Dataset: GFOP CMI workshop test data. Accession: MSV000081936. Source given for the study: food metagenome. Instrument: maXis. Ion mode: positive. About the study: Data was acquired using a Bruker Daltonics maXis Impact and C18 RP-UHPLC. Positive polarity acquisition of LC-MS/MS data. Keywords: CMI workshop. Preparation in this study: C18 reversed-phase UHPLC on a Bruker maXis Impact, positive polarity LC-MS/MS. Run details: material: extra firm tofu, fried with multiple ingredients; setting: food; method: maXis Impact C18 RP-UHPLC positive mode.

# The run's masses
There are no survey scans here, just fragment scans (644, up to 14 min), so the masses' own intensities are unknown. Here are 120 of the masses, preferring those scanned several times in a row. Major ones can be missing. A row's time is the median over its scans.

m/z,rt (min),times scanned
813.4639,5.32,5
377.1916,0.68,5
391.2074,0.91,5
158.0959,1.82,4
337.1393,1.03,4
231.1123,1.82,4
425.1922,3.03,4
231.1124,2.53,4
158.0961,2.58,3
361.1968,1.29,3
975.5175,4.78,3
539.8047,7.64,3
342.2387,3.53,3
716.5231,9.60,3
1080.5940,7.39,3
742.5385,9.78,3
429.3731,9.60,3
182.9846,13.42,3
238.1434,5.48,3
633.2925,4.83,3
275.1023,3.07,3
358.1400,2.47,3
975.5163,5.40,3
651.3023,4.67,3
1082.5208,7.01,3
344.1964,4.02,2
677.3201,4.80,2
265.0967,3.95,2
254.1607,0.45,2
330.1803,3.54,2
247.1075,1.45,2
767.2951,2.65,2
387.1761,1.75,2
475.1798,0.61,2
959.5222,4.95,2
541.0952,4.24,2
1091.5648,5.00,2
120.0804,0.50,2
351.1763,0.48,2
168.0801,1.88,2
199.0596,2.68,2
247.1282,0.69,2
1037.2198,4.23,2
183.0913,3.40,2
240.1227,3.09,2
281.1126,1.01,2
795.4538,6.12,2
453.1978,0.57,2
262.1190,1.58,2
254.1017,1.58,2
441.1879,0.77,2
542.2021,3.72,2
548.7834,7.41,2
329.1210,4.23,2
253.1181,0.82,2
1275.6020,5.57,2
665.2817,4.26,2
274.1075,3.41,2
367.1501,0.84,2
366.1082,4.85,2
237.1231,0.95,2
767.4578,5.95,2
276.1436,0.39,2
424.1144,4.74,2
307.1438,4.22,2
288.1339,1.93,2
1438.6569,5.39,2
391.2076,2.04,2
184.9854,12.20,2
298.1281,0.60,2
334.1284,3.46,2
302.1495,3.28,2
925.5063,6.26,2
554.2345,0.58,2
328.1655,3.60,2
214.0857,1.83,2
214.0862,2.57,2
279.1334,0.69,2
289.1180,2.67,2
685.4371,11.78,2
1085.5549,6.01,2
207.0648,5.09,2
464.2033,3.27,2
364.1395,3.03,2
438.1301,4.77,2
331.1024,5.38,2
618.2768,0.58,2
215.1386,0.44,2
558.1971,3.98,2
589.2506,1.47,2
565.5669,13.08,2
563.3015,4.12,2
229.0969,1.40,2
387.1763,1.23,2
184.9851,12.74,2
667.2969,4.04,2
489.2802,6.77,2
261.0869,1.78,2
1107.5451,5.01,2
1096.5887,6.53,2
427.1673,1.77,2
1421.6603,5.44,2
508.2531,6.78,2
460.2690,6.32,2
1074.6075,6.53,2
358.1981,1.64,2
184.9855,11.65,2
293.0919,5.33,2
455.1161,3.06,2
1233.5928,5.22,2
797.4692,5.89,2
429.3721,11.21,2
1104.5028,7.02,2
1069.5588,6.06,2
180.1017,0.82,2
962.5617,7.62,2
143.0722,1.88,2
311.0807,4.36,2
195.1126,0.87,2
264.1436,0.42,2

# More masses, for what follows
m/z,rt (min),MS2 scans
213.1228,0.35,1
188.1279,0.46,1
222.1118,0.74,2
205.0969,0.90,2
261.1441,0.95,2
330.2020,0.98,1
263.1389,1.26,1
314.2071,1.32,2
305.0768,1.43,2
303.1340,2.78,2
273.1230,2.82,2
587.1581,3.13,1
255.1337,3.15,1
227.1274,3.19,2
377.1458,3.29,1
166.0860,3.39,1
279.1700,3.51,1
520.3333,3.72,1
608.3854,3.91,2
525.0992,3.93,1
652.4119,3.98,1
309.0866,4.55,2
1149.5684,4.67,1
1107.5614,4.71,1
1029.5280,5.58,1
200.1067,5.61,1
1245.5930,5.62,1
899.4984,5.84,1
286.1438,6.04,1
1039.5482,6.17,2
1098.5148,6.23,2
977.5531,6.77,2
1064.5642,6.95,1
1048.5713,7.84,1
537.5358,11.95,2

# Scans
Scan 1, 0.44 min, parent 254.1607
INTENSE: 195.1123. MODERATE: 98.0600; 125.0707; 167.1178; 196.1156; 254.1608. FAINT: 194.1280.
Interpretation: Tentatively Verpacamide A, NC(N)=NCCCC1NC(=O)C2CCCN2C1=O or a related isomer (C11H19N5O2, [M+H]+). Likely class: Carboxylic acids and derivatives.
Fragment ions: m/z 254.1608 C11H20N5O2+ (precursor); m/z 195.1123 C10H15N2O2+ loss of CH5N3; m/z 194.1280 C10H16N3O+ loss of CH4N2O; m/z 167.1178 C9H15N2O+ loss of C2H5N3O; m/z 125.0707 C6H9N2O+; m/z 98.0600 C5H8NO+

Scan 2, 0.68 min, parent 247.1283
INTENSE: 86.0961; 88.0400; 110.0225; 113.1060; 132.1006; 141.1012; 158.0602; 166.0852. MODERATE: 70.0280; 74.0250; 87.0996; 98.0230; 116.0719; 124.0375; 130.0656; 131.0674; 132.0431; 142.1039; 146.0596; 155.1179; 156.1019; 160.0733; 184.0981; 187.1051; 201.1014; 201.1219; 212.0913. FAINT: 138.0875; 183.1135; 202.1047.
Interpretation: [M+H]+ of C10H18N2O5: aspartylleucine, CC(C)CC(NC(=O)C(N)CC(=O)O)C(=O)O, or an isomer much like it. Likely class: Carboxylic acids and derivatives.
Possible structures for C10H18N2O5 [M+H]+ (probability): aspartylleucine, CC(C)CC(NC(=O)C(N)CC(=O)O)C(=O)O: 0.31; Asp-Ile, CCC(C)C(NC(=O)C(N)CC(=O)O)C(=O)O: 0.08; not listed: 0.61
Fragment ions: m/z 212.0913 C10H14NO4+ loss of H2O + NH3; m/z 201.1219 C9H17N2O3+ loss of CH2O2; m/z 166.0852 C9H12NO2+; m/z 158.0602 C10H8NO+; m/z 156.1019 C8H14NO2+ loss of C2H5NO3; m/z 155.1179 C8H15N2O+ loss of C2H4O4; m/z 146.0596 C9H8NO+; m/z 141.1012 C7H13N2O+; m/z 132.1006 C6H14NO2+; m/z 132.0431 C8H6NO+; m/z 130.0656 C9H8N+; m/z 110.0225 C5H4NO2+; m/z 98.0230 C4H4NO2+; m/z 88.0400 C3H6NO2+; m/z 86.0961 C5H12N+; m/z 70.0280 C3H4NO+

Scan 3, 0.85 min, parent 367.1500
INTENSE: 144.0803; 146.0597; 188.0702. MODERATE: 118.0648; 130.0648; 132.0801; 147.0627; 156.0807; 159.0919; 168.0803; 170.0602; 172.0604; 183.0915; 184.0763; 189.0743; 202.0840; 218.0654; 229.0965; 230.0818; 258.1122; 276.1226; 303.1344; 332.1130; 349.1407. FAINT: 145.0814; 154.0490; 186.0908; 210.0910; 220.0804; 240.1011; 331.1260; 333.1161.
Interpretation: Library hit: 1-beta-D-Glucopyranosyl-L-tryptophan; C17H22N2O7; [M+H]+; NC(Cc1cn(C2OC(CO)C(O)C(O)C2O)c2ccccc12)C(=O)O.
Fragment ions: m/z 332.1130 C17H18NO6+ loss of H2O + NH3; m/z 303.1344 C16H19N2O4+ loss of CH2O2 + H2O; m/z 276.1226 C15H18NO4+ loss of C2H5NO3; m/z 258.1122 C15H16NO3+; m/z 240.1011 C15H14NO2+; m/z 229.0965 C13H13N2O2+; m/z 220.0804 C8H14NO6+; m/z 218.0654 C8H12NO6+; m/z 210.0910 C14H12NO+; m/z 188.0702 C11H10NO2+; m/z 186.0908 C12H12NO+; m/z 183.0915 C12H11N2+; m/z 172.0604 C7H10NO4+; m/z 170.0602 C11H8NO+; m/z 168.0803 C12H10N+; m/z 159.0919 C10H11N2+ tryptophan immonium; m/z 156.0807 C11H10N+; m/z 154.0490 C7H8NO3+; m/z 146.0597 C9H8NO+; m/z 144.0803 C10H10N+; m/z 132.0801 C9H10N+; m/z 130.0648 C9H8N+ indolylmethyl (quinolinium); m/z 118.0648 C8H8N+

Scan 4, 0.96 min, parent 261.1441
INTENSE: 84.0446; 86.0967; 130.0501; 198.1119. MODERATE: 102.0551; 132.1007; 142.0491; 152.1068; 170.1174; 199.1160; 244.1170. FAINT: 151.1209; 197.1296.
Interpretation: [M+H]+ of gamma-Glutamylleucine (C11H20N2O5); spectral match. OC(=O)C(CC(C)C)NC(=O)CCC(N)C(=O)O A positional isomer or stereoisomer could give the same spectrum.
Fragment ions: m/z 198.1119 C10H16NO3+ loss of CH5NO2; m/z 170.1174 C9H16NO2+ loss of C2H5NO3; m/z 152.1068 C9H14NO+; m/z 142.0491 C6H8NO3+; m/z 132.1007 C6H14NO2+; m/z 130.0501 C5H8NO3+; m/z 86.0967 C5H12N+; m/z 84.0446 C4H6NO+

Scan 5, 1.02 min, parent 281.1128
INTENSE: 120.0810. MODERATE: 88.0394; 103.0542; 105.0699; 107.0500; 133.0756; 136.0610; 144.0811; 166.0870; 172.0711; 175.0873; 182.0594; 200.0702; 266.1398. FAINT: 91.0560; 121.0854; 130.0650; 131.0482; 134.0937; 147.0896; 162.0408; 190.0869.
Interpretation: [M+H]+ of C13H16N2O5: Asp-Phe, NC(CC(=O)O)C(=O)NC(Cc1ccccc1)C(=O)O, or an isomer much like it. Likely class: Carboxylic acids and derivatives.
Fragment ions: m/z 200.0702 C12H10NO2+; m/z 182.0594 C12H8NO+; m/z 144.0811 C10H10N+; m/z 136.0610 C4H10NO4+; m/z 133.0756 C8H9N2+; m/z 131.0482 C9H7O+; m/z 130.0650 C9H8N+; m/z 120.0810 C8H10N+; m/z 105.0699 C8H9+; m/z 103.0542 C8H7+; m/z 88.0394 C3H6NO2+

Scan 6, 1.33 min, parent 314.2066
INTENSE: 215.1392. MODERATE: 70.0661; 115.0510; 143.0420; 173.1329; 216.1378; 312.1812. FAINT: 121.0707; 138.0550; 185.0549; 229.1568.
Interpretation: Tentatively Val-Pro-Val, CC(C)C(N)C(=O)N1CCCC1C(=O)NC(C(=O)O)C(C)C or a related isomer (C15H27N3O4, [M+H]+).
Fragment ions: m/z 216.1378 C14H18NO+; m/z 215.1392 C10H19N2O3+ loss of C5H9NO; m/z 185.0549 C7H9N2O4+; m/z 173.1329 C13H17+; m/z 138.0550 C7H8NO2+

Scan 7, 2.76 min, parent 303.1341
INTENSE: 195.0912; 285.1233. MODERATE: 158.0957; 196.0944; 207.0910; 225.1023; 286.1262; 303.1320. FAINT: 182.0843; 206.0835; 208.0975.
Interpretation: Tentatively Aspergillspin B, OCC(O)C(O)CC(O)c1nccc2c1[nH]c1ccccc12 (C16H18N2O4, [M+H]+). Likely class: Harmala alkaloids.
Possible structures for C16H18N2O4 [M+H]+ (probability): Aspergillspin B, OCC(O)C(O)CC(O)c1nccc2c1[nH]c1ccccc12: 0.63; not listed: 0.37
Fragment ions: m/z 285.1233 C16H17N2O3+ loss of H2O; m/z 225.1023 C14H13N2O+ loss of C2H6O3; m/z 207.0910 C14H11N2+; m/z 195.0912 C13H11N2+; m/z 158.0957 C11H12N+

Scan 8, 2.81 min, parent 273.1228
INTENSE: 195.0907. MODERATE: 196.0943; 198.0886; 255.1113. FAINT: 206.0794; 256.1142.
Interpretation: Tentatively 4-(9H-Pyrido[3,4-b]indol-1-yl)-1,2,4-butanetriol, OCC(O)CC(O)c1nccc2c1[nH]c1ccccc12 (C15H16N2O3, [M+H]+).
Possible structures for C15H16N2O3 [M+H]+ (probability): 4-(9H-Pyrido[3,4-b]indol-1-yl)-1,2,4-butanetriol, OCC(O)CC(O)c1nccc2c1[nH]c1ccccc12: 0.55; Cc1cnc(C(O)C(O)CO)c2[nH]c3ccccc3c12 (in silico): 0.03; not listed: 0.42
Fragment ions: m/z 255.1113 C15H15N2O2+ loss of H2O; m/z 195.0907 C13H11N2+ loss of C2H6O3

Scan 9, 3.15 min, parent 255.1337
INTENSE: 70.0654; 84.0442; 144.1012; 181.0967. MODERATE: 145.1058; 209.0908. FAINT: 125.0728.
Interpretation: [M+H]+ of C12H18N2O4; probably CCOC(=O)C1CCCN1C(=O)C1CCC(=O)N1 or a near isomer.
Fragment ions: m/z 209.0908 C10H13N2O3+ loss of C2H6O; m/z 181.0967 C9H13N2O2+ loss of C3H6O2; m/z 144.1012 C7H14NO2+; m/z 84.0442 C4H6NO+; m/z 70.0654 C4H8N+

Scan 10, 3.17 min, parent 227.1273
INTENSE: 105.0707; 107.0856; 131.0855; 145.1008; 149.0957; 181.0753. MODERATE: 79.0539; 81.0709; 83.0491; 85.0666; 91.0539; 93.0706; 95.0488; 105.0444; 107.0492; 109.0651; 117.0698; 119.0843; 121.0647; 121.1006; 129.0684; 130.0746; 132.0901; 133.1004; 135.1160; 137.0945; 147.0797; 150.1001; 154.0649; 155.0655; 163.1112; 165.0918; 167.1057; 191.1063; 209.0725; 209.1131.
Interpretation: [M+H]+, C12H18O4, O=C(O)CC1CCC(=O)C1CC=CCCO, 12-hydroxyjasmonic acid [level 2].
Fragment ions: m/z 191.1063 C12H15O2+ loss of 2 H2O; m/z 167.1057 C10H15O2+ (*C1CCC(=O)C1CC=CCCO); m/z 163.1112 C11H15O+ loss of CH2O2 + H2O; m/z 149.0957 C10H13O+ loss of C2H6O3; m/z 147.0797 C10H11O+; m/z 145.1008 C11H13+; m/z 135.1160 C10H15+ loss of C2H4O4; m/z 131.0855 C10H11+; m/z 121.1006 C9H13+; m/z 121.0647 C8H9O+; m/z 119.0843 C9H11+; m/z 117.0698 C9H9+; m/z 109.0651 C7H9O+; m/z 107.0856 C8H11+; m/z 107.0492 C7H7O+; m/z 95.0488 C6H7O+; m/z 93.0706 C7H9+; m/z 91.0539 C7H7+; m/z 83.0491 C5H7O+; m/z 79.0539 C6H7+

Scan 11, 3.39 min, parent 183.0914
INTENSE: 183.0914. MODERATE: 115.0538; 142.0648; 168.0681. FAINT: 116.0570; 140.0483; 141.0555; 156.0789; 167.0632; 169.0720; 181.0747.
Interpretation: [M+H]+ of C12H10N2: Harman, Cc1nccc2c1[nH]c1ccccc12.
Possible structures for C12H10N2 [M+H]+ (probability): Harman, Cc1nccc2c1[nH]c1ccccc12: 0.93; not listed: 0.07
Fragment ions: m/z 183.0914 C12H11N2+ (precursor); m/z 168.0681 C11H8N2+•; m/z 142.0648 C10H8N+ loss of C2H3N; m/z 140.0483 C10H6N+ loss of C2H5N; m/z 115.0538 C9H7+ loss of C3H4N2

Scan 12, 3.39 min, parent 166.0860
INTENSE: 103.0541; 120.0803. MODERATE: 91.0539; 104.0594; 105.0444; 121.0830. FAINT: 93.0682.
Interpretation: [M+H]+, C9H11NO2, NC(Cc1ccccc1)C(=O)O, Phenylalanine [level 2].
Fragment ions: m/z 120.0803 C8H10N+ phenylalanine immonium; m/z 103.0541 C8H7+ loss of CH5NO2; m/z 91.0539 C7H7+ benzyl/tropylium

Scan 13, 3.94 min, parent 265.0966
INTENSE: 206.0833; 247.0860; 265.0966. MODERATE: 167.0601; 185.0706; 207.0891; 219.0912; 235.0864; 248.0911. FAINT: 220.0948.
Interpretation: [M+H]+ of C16H12N2O2, probably Perlolyrine, OCc1ccc(-c2nccc3c2[nH]c2ccccc23)o1.
Possible structures for C16H12N2O2 [M+H]+ (probability): Perlolyrine, OCc1ccc(-c2nccc3c2[nH]c2ccccc23)o1: 0.74; not listed: 0.26
Fragment ions: m/z 265.0966 C16H13N2O2+ (precursor); m/z 247.0860 C16H11N2O+ loss of H2O; m/z 235.0864 C15H11N2O+ loss of CH2O; m/z 219.0912 C15H11N2+ loss of CH2O2; m/z 206.0833 C14H10N2+•; m/z 185.0706 C11H9N2O+ loss of C5H4O; m/z 167.0601 C11H7N2+ (*c1nccc2c1[nH]c1ccccc12)

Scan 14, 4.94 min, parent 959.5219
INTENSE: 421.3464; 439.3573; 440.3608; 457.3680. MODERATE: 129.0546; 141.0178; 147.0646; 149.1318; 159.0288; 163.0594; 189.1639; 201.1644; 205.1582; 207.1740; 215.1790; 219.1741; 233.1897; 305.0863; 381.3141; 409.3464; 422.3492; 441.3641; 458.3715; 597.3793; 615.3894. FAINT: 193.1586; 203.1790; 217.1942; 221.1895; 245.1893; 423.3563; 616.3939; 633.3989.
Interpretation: Tentatively CC1OC(OC2C(OC3C(OC4CCC5(C)C(CCC6(C)C5CC=C5C7CC(C)(CO)CC(O)C7(C)CCC56C)C4(C)CO)OC(C(=O)O)C(O)C3O)OC(CO)C(O)C2O)C(O)C(O)C1O or a related isomer (C48H78O19, [M+H]+).
Possible structures for C48H78O19 [M+H]+ (probability): CC1OC(OC2C(OC3C(OC4CCC5(C)C(CCC6(C)C5CC=C5C7CC(C)(CO)CC(O)C7(C)CCC56C)C4(C)CO)OC(C(=O)O)C(O)C3O)OC(CO)C(O)C2O)C(O)C(O)C1O: 0.26; soyasaponin A3, CC1OC(OC2C(OC3C(OC4CCC5(C)C(CCC6(C)C5CC=C5C7CC(C)(C)C(O)C(O)C7(C)CCC56C)C4(C)CO)OC(C(=O)O)C(O)C3O)OC(CO)C(O)C2O)C(O)C(O)C1O: 0.11; CC1OC(OC2C(OC3C(OC4CCC5(C)C(CCC6(C)C5CC=C5C7CC(C)(CO)C(C)C(O)C7(C)CCC56C)C4CO)OC(C(=O)O)C(O)C3O)OC(CO)C(O)C2O)C(O)C(O)C1O: 0.05; not listed: 0.58
Fragment ions: m/z 633.3989 C36H57O9+; m/z 615.3894 C36H55O8+; m/z 597.3793 C36H53O7+; m/z 457.3680 C30H49O3+; m/z 439.3573 C30H47O2+; m/z 421.3464 C30H45O+; m/z 409.3464 C29H45O+; m/z 381.3141 C27H41O+; m/z 305.0863 C12H17O9+; m/z 245.1893 C17H25O+; m/z 233.1897 C16H25O+; m/z 221.1895 C15H25O+; m/z 219.1741 C15H23O+; m/z 217.1942 C16H25+; m/z 215.1790 C16H23+; m/z 207.1740 C14H23O+; m/z 205.1582 C14H21O+; m/z 203.1790 C15H23+; m/z 193.1586 C13H21O+; m/z 189.1639 C14H21+; m/z 163.0594 C6H11O5+; m/z 159.0288 C6H7O5+; m/z 149.1318 C11H17+; m/z 147.0646 C6H11O4+; m/z 141.0178 C6H5O4+; m/z 129.0546 C6H9O3+

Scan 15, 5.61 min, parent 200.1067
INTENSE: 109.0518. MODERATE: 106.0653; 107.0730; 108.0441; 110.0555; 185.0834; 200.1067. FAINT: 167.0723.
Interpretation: Tentatively 3-(4-methylanilino)phenol, Cc1ccc(Nc2cccc(O)c2)cc1 or a related isomer (C13H13NO, [M+H]+).
Fragment ions: m/z 200.1067 C13H14NO+ (precursor); m/z 109.0518 C6H7NO+•; m/z 108.0441 C6H6NO+ loss of C7H8; m/z 107.0730 C7H9N+•; m/z 106.0653 C7H8N+ loss of C6H6O

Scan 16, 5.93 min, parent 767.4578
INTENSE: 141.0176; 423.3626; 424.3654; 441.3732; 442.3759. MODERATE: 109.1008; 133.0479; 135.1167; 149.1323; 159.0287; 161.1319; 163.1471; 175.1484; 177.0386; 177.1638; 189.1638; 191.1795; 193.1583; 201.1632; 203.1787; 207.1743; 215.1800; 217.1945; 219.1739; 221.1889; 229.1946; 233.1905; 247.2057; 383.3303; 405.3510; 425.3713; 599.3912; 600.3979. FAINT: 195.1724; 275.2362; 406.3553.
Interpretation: [M+H]+ of C41H66O13; probably Soyasaponin IV, CC1(C)CC(O)C2(C)CCC3(C)C(=CCC4C5(C)CCC(OC6OC(C(=O)O)C(O)C(O)C6OC6OCC(O)C(O)C6O)C(C)(CO)C5CCC43C)C2C1 or a near isomer.
Possible structures for C41H66O13 [M+H]+ (probability): Soyasaponin IV, CC1(C)CC(O)C2(C)CCC3(C)C(=CCC4C5(C)CCC(OC6OC(C(=O)O)C(O)C(O)C6OC6OCC(O)C(O)C6O)C(C)(CO)C5CCC43C)C2C1: 0.31; CC1(C)CC(O)C2(C)CCC3(C)C(=CCC4C5(C)CCC(OC6OC(C(=O)O)C(O)C(O)C6OC6OC(CO)C(O)C6O)C(C)(CO)C5CCC43C)C2C1: 0.05; not listed: 0.64
Fragment ions: m/z 599.3912 C36H55O7+; m/z 441.3732 C30H49O2+; m/z 423.3626 C30H47O+; m/z 405.3510 C30H45+; m/z 383.3303 C27H43O+; m/z 275.2362 C19H31O+; m/z 247.2057 C17H27O+; m/z 229.1946 C17H25+; m/z 221.1889 C15H25O+; m/z 219.1739 C15H23O+; m/z 217.1945 C16H25+; m/z 207.1743 C14H23O+; m/z 203.1787 C15H23+; m/z 201.1632 C15H21+; m/z 193.1583 C13H21O+; m/z 191.1795 C14H23+; m/z 189.1638 C14H21+; m/z 177.1638 C13H21+; m/z 177.0386 C6H9O6+; m/z 175.1484 C13H19+; m/z 163.1471 C12H19+; m/z 161.1319 C12H17+; m/z 159.0287 C6H7O5+; m/z 149.1323 C11H17+; m/z 141.0176 C6H5O4+; m/z 135.1167 C10H15+; m/z 109.1008 C8H13+

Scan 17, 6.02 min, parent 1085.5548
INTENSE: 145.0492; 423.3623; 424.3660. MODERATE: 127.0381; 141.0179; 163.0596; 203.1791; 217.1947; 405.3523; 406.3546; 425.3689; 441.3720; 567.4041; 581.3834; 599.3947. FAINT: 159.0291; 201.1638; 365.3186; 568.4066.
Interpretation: [M+H]+ of C54H84O22; probably CC1=C(O)C(=O)CC(OC2CC(C)(C)CC3C4=CCC5C6(C)CCC(OC7OC(C(=O)O)C(O)C(O)C7OC7OC(CO)C(O)C(O)C7OC7OC(CO)C(O)C(O)C7O)C(C)(CO)C6CCC5(C)C4(C)CCC23C)O1 or a near isomer.
Fragment ions: m/z 599.3947 C36H55O7+; m/z 441.3720 C30H49O2+; m/z 423.3623 C30H47O+; m/z 365.3186 C27H41+; m/z 217.1947 C16H25+; m/z 203.1791 C15H23+; m/z 201.1638 C15H21+; m/z 163.0596 C6H11O5+; m/z 159.0291 C6H7O5+; m/z 145.0492 C6H9O4+; m/z 141.0179 C6H5O4+; m/z 127.0381 C6H7O3+

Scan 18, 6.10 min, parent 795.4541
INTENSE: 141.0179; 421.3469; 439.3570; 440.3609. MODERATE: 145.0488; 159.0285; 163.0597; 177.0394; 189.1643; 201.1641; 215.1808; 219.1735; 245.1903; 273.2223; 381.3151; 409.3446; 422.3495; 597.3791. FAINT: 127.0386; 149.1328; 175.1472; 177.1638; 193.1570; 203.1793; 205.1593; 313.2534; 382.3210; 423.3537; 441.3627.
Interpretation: [M+H]+ of C42H66O14; probably CC1(C)CC(=O)C2(C)CCC3(C)C(=CCC4C5(C)CCC(OC6OC(C(=O)O)C(O)C(O)C6OC6OC(CO)C(O)C(O)C6O)C(C)(CO)C5CCC43C)C2C1 or a near isomer.
Fragment ions: m/z 597.3791 C36H53O7+; m/z 439.3570 C30H47O2+; m/z 421.3469 C30H45O+; m/z 409.3446 C29H45O+; m/z 381.3151 C27H41O+; m/z 245.1903 C17H25O+; m/z 219.1735 C15H23O+; m/z 203.1793 C15H23+; m/z 201.1641 C15H21+; m/z 177.1638 C13H21+; m/z 177.0394 C6H9O6+; m/z 175.1472 C13H19+; m/z 163.0597 C6H11O5+; m/z 159.0285 C6H7O5+; m/z 149.1328 C11H17+; m/z 145.0488 C6H9O4+; m/z 141.0179 C6H5O4+; m/z 127.0386 C6H7O3+

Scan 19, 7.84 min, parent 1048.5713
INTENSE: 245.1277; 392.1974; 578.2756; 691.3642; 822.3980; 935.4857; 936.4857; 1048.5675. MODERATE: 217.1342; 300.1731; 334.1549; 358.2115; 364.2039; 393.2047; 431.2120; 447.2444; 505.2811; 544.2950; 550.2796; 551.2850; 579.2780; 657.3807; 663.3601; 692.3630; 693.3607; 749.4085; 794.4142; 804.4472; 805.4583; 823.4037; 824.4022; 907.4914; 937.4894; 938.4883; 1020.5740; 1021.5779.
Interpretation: Tentatively CCC(C)C1NC(=O)C(Cc2c[nH]c3ccccc23)NC(=O)C(Cc2ccccc2)NC(=O)C(Cc2ccccc2)NC(=O)C2CCCN2C(=O)C(CC(C)C)NC(=O)C(CC(C)C)NC(=O)C(CCSC)NC1=O or a related isomer (C57H77N9O8S, [M+H]+). Likely class: Carboxylic acids and derivatives.
Possible structures for C57H77N9O8S [M+H]+ (probability): CCC(C)C1NC(=O)C(Cc2c[nH]c3ccccc23)NC(=O)C(Cc2ccccc2)NC(=O)C(Cc2ccccc2)NC(=O)C2CCCN2C(=O)C(CC(C)C)NC(=O)C(CC(C)C)NC(=O)C(CCSC)NC1=O: 0.18; CCC(C)C1NC(=O)C(Cc2c[nH]c3ccccc23)NC(=O)C(Cc2ccccc2)NC(=O)C(Cc2ccccc2)NC(=O)C2CCCN2C(=O)C(C(C)CC)NC(=O)C(C(C)CC)NC(=O)C(CCSC)NC1=O (in silico): 0.08; not listed: 0.74
Fragment ions: m/z 1048.5675 C57H78N9O8S+ (precursor); m/z 1020.5740 C56H78N9O7S+ loss of CO; m/z 936.4857 C55H66N7O5S+

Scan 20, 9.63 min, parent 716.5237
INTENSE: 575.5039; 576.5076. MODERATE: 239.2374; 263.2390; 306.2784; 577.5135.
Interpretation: Level 3: PE 34:2 | C39H74NO8P | [M+H]+.
Fragment ions: m/z 575.5039 C37H67O4+; m/z 306.2784 C20H36NO+; m/z 239.2374 C16H31O+

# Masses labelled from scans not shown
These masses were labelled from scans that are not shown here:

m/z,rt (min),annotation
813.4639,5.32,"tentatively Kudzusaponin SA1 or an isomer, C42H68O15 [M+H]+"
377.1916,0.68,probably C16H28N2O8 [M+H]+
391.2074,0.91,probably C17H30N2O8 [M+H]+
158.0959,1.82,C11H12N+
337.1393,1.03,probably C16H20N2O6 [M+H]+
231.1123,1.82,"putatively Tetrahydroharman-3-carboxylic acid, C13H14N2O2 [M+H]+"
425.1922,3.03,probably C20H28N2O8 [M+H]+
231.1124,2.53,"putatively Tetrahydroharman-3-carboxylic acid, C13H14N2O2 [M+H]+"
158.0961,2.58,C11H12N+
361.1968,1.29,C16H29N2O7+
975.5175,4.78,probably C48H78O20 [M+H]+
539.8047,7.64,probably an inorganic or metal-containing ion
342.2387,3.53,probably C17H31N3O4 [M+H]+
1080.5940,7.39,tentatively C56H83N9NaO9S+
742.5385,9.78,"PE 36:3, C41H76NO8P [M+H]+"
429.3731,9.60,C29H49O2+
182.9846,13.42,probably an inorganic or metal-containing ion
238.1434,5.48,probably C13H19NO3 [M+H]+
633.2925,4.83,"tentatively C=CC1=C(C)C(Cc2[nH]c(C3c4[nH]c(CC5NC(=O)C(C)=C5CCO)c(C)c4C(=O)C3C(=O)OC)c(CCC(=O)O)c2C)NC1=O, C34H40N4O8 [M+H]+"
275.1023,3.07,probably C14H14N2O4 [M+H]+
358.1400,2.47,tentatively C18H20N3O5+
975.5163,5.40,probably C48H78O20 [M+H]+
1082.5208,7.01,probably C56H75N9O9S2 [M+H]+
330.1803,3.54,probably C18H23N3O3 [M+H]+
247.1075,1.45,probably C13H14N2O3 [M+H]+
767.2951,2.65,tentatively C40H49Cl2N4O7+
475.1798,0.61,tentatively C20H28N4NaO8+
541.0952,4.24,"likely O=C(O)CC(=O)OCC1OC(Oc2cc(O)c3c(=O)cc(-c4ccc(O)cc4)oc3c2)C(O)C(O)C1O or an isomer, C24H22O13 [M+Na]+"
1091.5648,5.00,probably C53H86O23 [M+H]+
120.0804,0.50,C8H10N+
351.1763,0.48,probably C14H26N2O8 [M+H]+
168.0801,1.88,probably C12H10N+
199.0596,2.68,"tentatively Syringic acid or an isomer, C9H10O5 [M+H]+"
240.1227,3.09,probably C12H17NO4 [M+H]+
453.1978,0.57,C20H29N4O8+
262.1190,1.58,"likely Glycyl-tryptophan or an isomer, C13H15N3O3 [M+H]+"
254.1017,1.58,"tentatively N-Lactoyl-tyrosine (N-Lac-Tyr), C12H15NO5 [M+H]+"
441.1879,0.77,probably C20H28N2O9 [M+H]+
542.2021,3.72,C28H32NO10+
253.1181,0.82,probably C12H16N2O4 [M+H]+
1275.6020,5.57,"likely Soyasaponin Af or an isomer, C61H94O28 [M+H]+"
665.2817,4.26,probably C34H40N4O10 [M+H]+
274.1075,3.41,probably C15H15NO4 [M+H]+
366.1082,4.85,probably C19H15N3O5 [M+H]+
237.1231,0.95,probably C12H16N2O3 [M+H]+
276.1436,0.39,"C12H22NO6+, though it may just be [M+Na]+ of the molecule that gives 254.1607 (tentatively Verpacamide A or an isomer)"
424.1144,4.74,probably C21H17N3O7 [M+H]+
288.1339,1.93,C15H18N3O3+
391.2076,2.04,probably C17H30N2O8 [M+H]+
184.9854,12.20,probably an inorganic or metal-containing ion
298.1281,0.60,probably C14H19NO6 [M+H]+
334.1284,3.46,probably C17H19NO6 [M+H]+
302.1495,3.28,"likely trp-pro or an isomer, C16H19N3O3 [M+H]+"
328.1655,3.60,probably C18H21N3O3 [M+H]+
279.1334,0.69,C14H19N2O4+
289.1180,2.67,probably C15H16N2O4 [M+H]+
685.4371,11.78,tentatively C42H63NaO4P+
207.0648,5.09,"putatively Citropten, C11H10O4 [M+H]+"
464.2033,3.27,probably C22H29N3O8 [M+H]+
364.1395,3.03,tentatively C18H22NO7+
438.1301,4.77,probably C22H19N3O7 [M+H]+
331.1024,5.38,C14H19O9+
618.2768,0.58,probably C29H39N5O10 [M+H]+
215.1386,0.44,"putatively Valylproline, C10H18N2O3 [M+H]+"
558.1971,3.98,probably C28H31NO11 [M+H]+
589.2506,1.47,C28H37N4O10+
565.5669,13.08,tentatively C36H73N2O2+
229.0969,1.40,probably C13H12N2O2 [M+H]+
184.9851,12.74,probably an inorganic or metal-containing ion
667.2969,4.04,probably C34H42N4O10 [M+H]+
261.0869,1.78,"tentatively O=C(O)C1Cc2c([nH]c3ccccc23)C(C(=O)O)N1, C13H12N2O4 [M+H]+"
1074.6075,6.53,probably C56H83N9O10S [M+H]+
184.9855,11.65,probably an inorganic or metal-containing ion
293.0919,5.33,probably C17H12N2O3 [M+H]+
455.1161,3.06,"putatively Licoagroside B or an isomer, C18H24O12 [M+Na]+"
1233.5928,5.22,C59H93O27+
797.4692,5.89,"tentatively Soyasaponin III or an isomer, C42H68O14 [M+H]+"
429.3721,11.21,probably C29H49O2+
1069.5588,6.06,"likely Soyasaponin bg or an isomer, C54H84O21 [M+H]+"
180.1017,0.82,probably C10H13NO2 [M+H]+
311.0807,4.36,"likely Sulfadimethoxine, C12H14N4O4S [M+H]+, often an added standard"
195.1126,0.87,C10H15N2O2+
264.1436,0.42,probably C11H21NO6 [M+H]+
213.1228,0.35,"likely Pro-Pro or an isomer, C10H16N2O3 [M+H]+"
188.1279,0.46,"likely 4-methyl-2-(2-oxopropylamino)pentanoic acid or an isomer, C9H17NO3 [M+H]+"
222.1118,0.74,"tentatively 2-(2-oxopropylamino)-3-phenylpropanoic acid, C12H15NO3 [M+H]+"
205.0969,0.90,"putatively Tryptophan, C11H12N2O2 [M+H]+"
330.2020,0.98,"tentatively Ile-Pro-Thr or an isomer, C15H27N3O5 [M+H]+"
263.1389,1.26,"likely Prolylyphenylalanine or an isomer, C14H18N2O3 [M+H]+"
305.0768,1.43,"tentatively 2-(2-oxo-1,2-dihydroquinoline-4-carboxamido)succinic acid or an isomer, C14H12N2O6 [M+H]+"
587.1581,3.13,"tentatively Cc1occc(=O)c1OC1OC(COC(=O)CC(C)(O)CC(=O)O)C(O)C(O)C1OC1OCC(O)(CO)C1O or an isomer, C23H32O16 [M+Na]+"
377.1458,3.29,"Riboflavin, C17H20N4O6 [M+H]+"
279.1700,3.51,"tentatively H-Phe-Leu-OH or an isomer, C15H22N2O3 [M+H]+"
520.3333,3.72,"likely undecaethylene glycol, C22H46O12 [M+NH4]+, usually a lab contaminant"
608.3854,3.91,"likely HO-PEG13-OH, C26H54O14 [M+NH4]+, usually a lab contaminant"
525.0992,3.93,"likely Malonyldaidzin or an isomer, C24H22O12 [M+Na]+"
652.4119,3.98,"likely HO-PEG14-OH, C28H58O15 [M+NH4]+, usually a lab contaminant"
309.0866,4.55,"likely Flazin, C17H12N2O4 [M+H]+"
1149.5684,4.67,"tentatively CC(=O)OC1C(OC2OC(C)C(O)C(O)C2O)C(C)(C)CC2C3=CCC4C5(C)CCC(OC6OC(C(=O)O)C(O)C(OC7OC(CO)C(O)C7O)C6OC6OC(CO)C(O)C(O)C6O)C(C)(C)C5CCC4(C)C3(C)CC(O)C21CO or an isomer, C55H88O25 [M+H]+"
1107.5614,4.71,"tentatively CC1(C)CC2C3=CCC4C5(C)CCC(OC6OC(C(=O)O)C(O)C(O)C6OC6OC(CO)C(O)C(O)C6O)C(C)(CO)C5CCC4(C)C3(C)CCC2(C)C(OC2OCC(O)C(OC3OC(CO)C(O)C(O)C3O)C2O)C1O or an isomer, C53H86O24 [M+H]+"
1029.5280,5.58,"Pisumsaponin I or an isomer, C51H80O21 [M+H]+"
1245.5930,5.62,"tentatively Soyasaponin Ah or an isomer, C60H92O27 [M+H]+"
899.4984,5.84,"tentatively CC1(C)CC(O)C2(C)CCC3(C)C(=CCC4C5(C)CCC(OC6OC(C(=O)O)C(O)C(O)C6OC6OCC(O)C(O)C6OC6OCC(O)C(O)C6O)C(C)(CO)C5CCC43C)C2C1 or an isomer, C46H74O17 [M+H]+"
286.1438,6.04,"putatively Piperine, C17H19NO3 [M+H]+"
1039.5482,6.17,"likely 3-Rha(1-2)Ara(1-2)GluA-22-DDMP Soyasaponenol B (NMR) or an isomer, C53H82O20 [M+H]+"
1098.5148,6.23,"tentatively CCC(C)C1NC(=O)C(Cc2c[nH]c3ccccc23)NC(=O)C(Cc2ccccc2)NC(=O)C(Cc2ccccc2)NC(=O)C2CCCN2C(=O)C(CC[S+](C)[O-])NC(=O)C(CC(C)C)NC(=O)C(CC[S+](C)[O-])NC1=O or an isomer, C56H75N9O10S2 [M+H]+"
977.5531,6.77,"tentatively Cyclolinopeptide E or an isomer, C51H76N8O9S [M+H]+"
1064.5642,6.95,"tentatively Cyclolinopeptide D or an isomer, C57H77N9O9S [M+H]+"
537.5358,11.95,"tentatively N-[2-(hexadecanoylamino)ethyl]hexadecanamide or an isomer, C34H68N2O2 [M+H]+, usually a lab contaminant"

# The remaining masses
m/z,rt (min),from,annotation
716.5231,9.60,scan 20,"PE 34:2, C39H74NO8P [M+H]+"
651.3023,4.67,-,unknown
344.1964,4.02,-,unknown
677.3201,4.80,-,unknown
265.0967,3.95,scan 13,"likely Perlolyrine, C16H12N2O2 [M+H]+"
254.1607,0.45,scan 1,"tentatively Verpacamide A or an isomer, C11H19N5O2 [M+H]+"
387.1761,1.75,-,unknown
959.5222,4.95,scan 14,"tentatively CC1OC(OC2C(OC3C(OC4CCC5(C)C(CCC6(C)C5CC=C5C7CC(C)(CO)CC(O)C7(C)CCC56C)C4(C)CO)OC(C(=O)O)C(O)C3O)OC(CO)C(O)C2O)C(O)C(O)C1O or an isomer, C48H78O19 [M+H]+"
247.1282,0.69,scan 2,"aspartylleucine or an isomer, C10H18N2O5 [M+H]+"
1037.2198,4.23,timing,probably [2M+H]+ of the molecule that gives 541.0952 (C24H22O13)
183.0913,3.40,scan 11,"Harman, C12H10N2 [M+H]+"
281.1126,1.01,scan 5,"Asp-Phe or an isomer, C13H16N2O5 [M+H]+"
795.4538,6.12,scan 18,"likely CC1(C)CC(=O)C2(C)CCC3(C)C(=CCC4C5(C)CCC(OC6OC(C(=O)O)C(O)C(O)C6OC6OC(CO)C(O)C(O)C6O)C(C)(CO)C5CCC43C)C2C1 or an isomer, C42H66O14 [M+H]+"
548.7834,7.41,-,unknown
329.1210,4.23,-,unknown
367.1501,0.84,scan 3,"putatively 1-beta-D-Glucopyranosyl-L-tryptophan, C17H22N2O7 [M+H]+"
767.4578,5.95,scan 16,"likely Soyasaponin IV or an isomer, C41H66O13 [M+H]+"
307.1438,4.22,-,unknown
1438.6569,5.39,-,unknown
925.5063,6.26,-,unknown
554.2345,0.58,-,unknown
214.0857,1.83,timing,probably [M+H-NH3]+ of the molecule that gives 231.1123 (putatively Tetrahydroharman-3-carboxylic acid)
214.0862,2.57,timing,probably [M+H-NH3]+ of the molecule that gives 231.1124 (putatively Tetrahydroharman-3-carboxylic acid)
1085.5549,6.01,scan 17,"likely CC1=C(O)C(=O)CC(OC2CC(C)(C)CC3C4=CCC5C6(C)CCC(OC7OC(C(=O)O)C(O)C(O)C7OC7OC(CO)C(O)C(O)C7OC7OC(CO)C(O)C(O)C7O)C(C)(CO)C6CCC5(C)C4(C)CCC23C)O1 or an isomer, C54H84O22 [M+H]+"
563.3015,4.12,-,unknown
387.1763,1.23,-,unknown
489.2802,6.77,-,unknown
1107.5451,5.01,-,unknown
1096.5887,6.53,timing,probably [M+Na]+ of the molecule that gives 1074.6075 (C56H83N9O10S)
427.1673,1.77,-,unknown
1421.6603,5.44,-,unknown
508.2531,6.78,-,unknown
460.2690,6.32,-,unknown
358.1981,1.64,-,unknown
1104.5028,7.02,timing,probably [M+Na]+ of the molecule that gives 1082.5208 (C56H75N9O9S2)
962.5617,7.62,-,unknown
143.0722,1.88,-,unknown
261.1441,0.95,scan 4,"putatively gamma-Glutamylleucine or an isomer, C11H20N2O5 [M+H]+"
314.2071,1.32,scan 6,"tentatively Val-Pro-Val or an isomer, C15H27N3O4 [M+H]+"
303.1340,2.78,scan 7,"tentatively Aspergillspin B, C16H18N2O4 [M+H]+"
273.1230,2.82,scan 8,"tentatively 4-(9H-Pyrido[3,4-b]indol-1-yl)-1,2,4-butanetriol, C15H16N2O3 [M+H]+"
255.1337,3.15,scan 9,"likely CCOC(=O)C1CCCN1C(=O)C1CCC(=O)N1 or an isomer, C12H18N2O4 [M+H]+"
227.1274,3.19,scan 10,"putatively 12-hydroxyjasmonic acid, C12H18O4 [M+H]+"
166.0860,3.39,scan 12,"putatively Phenylalanine, C9H11NO2 [M+H]+"
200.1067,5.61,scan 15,"tentatively 3-(4-methylanilino)phenol or an isomer, C13H13NO [M+H]+"
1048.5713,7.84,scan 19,"tentatively CCC(C)C1NC(=O)C(Cc2c[nH]c3ccccc23)NC(=O)C(Cc2ccccc2)NC(=O)C(Cc2ccccc2)NC(=O)C2CCCN2C(=O)C(CC(C)C)NC(=O)C(CC(C)C)NC(=O)C(CCSC)NC1=O or an isomer, C57H77N9O8S [M+H]+"

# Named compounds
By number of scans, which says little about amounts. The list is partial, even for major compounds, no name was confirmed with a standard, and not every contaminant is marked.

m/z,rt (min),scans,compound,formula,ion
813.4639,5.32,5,tentatively Kudzusaponin SA1 or an isomer,C42H68O15,[M+H]+
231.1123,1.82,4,putatively Tetrahydroharman-3-carboxylic acid,C13H14N2O2,[M+H]+
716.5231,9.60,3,PE 34:2,C39H74NO8P,[M+H]+
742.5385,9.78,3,PE 36:3,C41H76NO8P,[M+H]+
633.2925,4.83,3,tentatively C=CC1=C(C)C(Cc2[nH]c(C3c4[nH]c(CC5NC(=O)C(C)=C5CCO)c(C)c4C(=O)C3C(=O)OC)c(CCC(=O)O)c2C)NC1=O,C34H40N4O8,[M+H]+
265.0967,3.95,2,likely Perlolyrine,C16H12N2O2,[M+H]+
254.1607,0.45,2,tentatively Verpacamide A or an isomer,C11H19N5O2,[M+H]+
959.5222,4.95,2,tentatively CC1OC(OC2C(OC3C(OC4CCC5(C)C(CCC6(C)C5CC=C5C7CC(C)(CO)CC(O)C7(C)CCC56C)C4(C)CO)OC(C(=O)O)C(O)C3O)OC(CO)C(O)C2O)C(O)C(O)C1O or an isomer,C48H78O19,[M+H]+
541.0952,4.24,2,likely O=C(O)CC(=O)OCC1OC(Oc2cc(O)c3c(=O)cc(-c4ccc(O)cc4)oc3c2)C(O)C(O)C1O or an isomer,C24H22O13,[M+Na]+
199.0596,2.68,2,tentatively Syringic acid or an isomer,C9H10O5,[M+H]+
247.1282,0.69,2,aspartylleucine or an isomer,C10H18N2O5,[M+H]+
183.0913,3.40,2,Harman,C12H10N2,[M+H]+
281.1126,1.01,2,Asp-Phe or an isomer,C13H16N2O5,[M+H]+
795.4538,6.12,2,likely CC1(C)CC(=O)C2(C)CCC3(C)C(=CCC4C5(C)CCC(OC6OC(C(=O)O)C(O)C(O)C6OC6OC(CO)C(O)C(O)C6O)C(C)(CO)C5CCC43C)C2C1 or an isomer,C42H66O14,[M+H]+
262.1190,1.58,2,likely Glycyl-tryptophan or an isomer,C13H15N3O3,[M+H]+
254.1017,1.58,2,tentatively N-Lactoyl-tyrosine (N-Lac-Tyr),C12H15NO5,[M+H]+
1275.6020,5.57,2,likely Soyasaponin Af or an isomer,C61H94O28,[M+H]+
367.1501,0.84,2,putatively 1-beta-D-Glucopyranosyl-L-tryptophan,C17H22N2O7,[M+H]+
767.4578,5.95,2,likely Soyasaponin IV or an isomer,C41H66O13,[M+H]+
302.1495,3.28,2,likely trp-pro or an isomer,C16H19N3O3,[M+H]+
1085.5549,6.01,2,likely CC1=C(O)C(=O)CC(OC2CC(C)(C)CC3C4=CCC5C6(C)CCC(OC7OC(C(=O)O)C(O)C(O)C7OC7OC(CO)C(O)C(O)C7OC7OC(CO)C(O)C(O)C7O)C(C)(CO)C6CCC5(C)C4(C)CCC23C)O1 or an isomer,C54H84O22,[M+H]+
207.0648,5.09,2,putatively Citropten,C11H10O4,[M+H]+
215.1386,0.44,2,putatively Valylproline,C10H18N2O3,[M+H]+
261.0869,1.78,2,tentatively O=C(O)C1Cc2c([nH]c3ccccc23)C(C(=O)O)N1,C13H12N2O4,[M+H]+
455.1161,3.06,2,putatively Licoagroside B or an isomer,C18H24O12,[M+Na]+
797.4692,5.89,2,tentatively Soyasaponin III or an isomer,C42H68O14,[M+H]+
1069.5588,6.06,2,likely Soyasaponin bg or an isomer,C54H84O21,[M+H]+
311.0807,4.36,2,"likely Sulfadimethoxine, often an added standard",C12H14N4O4S,[M+H]+
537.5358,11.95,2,"tentatively N-[2-(hexadecanoylamino)ethyl]hexadecanamide or an isomer, usually a lab contaminant",C34H68N2O2,[M+H]+
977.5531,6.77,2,tentatively Cyclolinopeptide E or an isomer,C51H76N8O9S,[M+H]+
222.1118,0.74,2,tentatively 2-(2-oxopropylamino)-3-phenylpropanoic acid,C12H15NO3,[M+H]+
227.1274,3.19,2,putatively 12-hydroxyjasmonic acid,C12H18O4,[M+H]+
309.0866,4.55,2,likely Flazin,C17H12N2O4,[M+H]+
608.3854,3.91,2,"likely HO-PEG13-OH, usually a lab contaminant",C26H54O14,[M+NH4]+
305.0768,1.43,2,"tentatively 2-(2-oxo-1,2-dihydroquinoline-4-carboxamido)succinic acid or an isomer",C14H12N2O6,[M+H]+
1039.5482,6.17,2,likely 3-Rha(1-2)Ara(1-2)GluA-22-DDMP Soyasaponenol B (NMR) or an isomer,C53H82O20,[M+H]+
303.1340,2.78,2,tentatively Aspergillspin B,C16H18N2O4,[M+H]+
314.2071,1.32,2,tentatively Val-Pro-Val or an isomer,C15H27N3O4,[M+H]+
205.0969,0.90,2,putatively Tryptophan,C11H12N2O2,[M+H]+
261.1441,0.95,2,putatively gamma-Glutamylleucine or an isomer,C11H20N2O5,[M+H]+
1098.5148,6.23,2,tentatively CCC(C)C1NC(=O)C(Cc2c[nH]c3ccccc23)NC(=O)C(Cc2ccccc2)NC(=O)C(Cc2ccccc2)NC(=O)C2CCCN2C(=O)C(CC[S+](C)[O-])NC(=O)C(CC(C)C)NC(=O)C(CC[S+](C)[O-])NC1=O or an isomer,C56H75N9O10S2,[M+H]+
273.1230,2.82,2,"tentatively 4-(9H-Pyrido[3,4-b]indol-1-yl)-1,2,4-butanetriol",C15H16N2O3,[M+H]+
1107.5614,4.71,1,tentatively CC1(C)CC2C3=CCC4C5(C)CCC(OC6OC(C(=O)O)C(O)C(O)C6OC6OC(CO)C(O)C(O)C6O)C(C)(CO)C5CCC4(C)C3(C)CCC2(C)C(OC2OCC(O)C(OC3OC(CO)C(O)C(O)C3O)C2O)C1O or an isomer,C53H86O24,[M+H]+
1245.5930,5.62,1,tentatively Soyasaponin Ah or an isomer,C60H92O27,[M+H]+
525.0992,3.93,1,likely Malonyldaidzin or an isomer,C24H22O12,[M+Na]+
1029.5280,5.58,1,Pisumsaponin I or an isomer,C51H80O21,[M+H]+
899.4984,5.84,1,tentatively CC1(C)CC(O)C2(C)CCC3(C)C(=CCC4C5(C)CCC(OC6OC(C(=O)O)C(O)C(O)C6OC6OCC(O)C(O)C6OC6OCC(O)C(O)C6O)C(C)(CO)C5CCC43C)C2C1 or an isomer,C46H74O17,[M+H]+
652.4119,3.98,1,"likely HO-PEG14-OH, usually a lab contaminant",C28H58O15,[M+NH4]+
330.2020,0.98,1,tentatively Ile-Pro-Thr or an isomer,C15H27N3O5,[M+H]+
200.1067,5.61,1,tentatively 3-(4-methylanilino)phenol or an isomer,C13H13NO,[M+H]+
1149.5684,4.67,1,tentatively CC(=O)OC1C(OC2OC(C)C(O)C(O)C2O)C(C)(C)CC2C3=CCC4C5(C)CCC(OC6OC(C(=O)O)C(O)C(OC7OC(CO)C(O)C7O)C6OC6OC(CO)C(O)C(O)C6O)C(C)(C)C5CCC4(C)C3(C)CC(O)C21CO or an isomer,C55H88O25,[M+H]+
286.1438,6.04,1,putatively Piperine,C17H19NO3,[M+H]+
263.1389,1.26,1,likely Prolylyphenylalanine or an isomer,C14H18N2O3,[M+H]+
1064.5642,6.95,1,tentatively Cyclolinopeptide D or an isomer,C57H77N9O9S,[M+H]+
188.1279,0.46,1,likely 4-methyl-2-(2-oxopropylamino)pentanoic acid or an isomer,C9H17NO3,[M+H]+
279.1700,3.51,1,tentatively H-Phe-Leu-OH or an isomer,C15H22N2O3,[M+H]+
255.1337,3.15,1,likely CCOC(=O)C1CCCN1C(=O)C1CCC(=O)N1 or an isomer,C12H18N2O4,[M+H]+
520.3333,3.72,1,"likely undecaethylene glycol, usually a lab contaminant",C22H46O12,[M+NH4]+
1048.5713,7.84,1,tentatively CCC(C)C1NC(=O)C(Cc2c[nH]c3ccccc23)NC(=O)C(Cc2ccccc2)NC(=O)C(Cc2ccccc2)NC(=O)C2CCCN2C(=O)C(CC(C)C)NC(=O)C(CC(C)C)NC(=O)C(CCSC)NC1=O or an isomer,C57H77N9O8S,[M+H]+
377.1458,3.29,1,Riboflavin,C17H20N4O6,[M+H]+
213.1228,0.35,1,likely Pro-Pro or an isomer,C10H16N2O3,[M+H]+
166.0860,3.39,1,putatively Phenylalanine,C9H11NO2,[M+H]+
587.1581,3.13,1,tentatively Cc1occc(=O)c1OC1OC(COC(=O)CC(C)(O)CC(=O)O)C(O)C(O)C1OC1OCC(O)(CO)C1O or an isomer,C23H32O16,[M+Na]+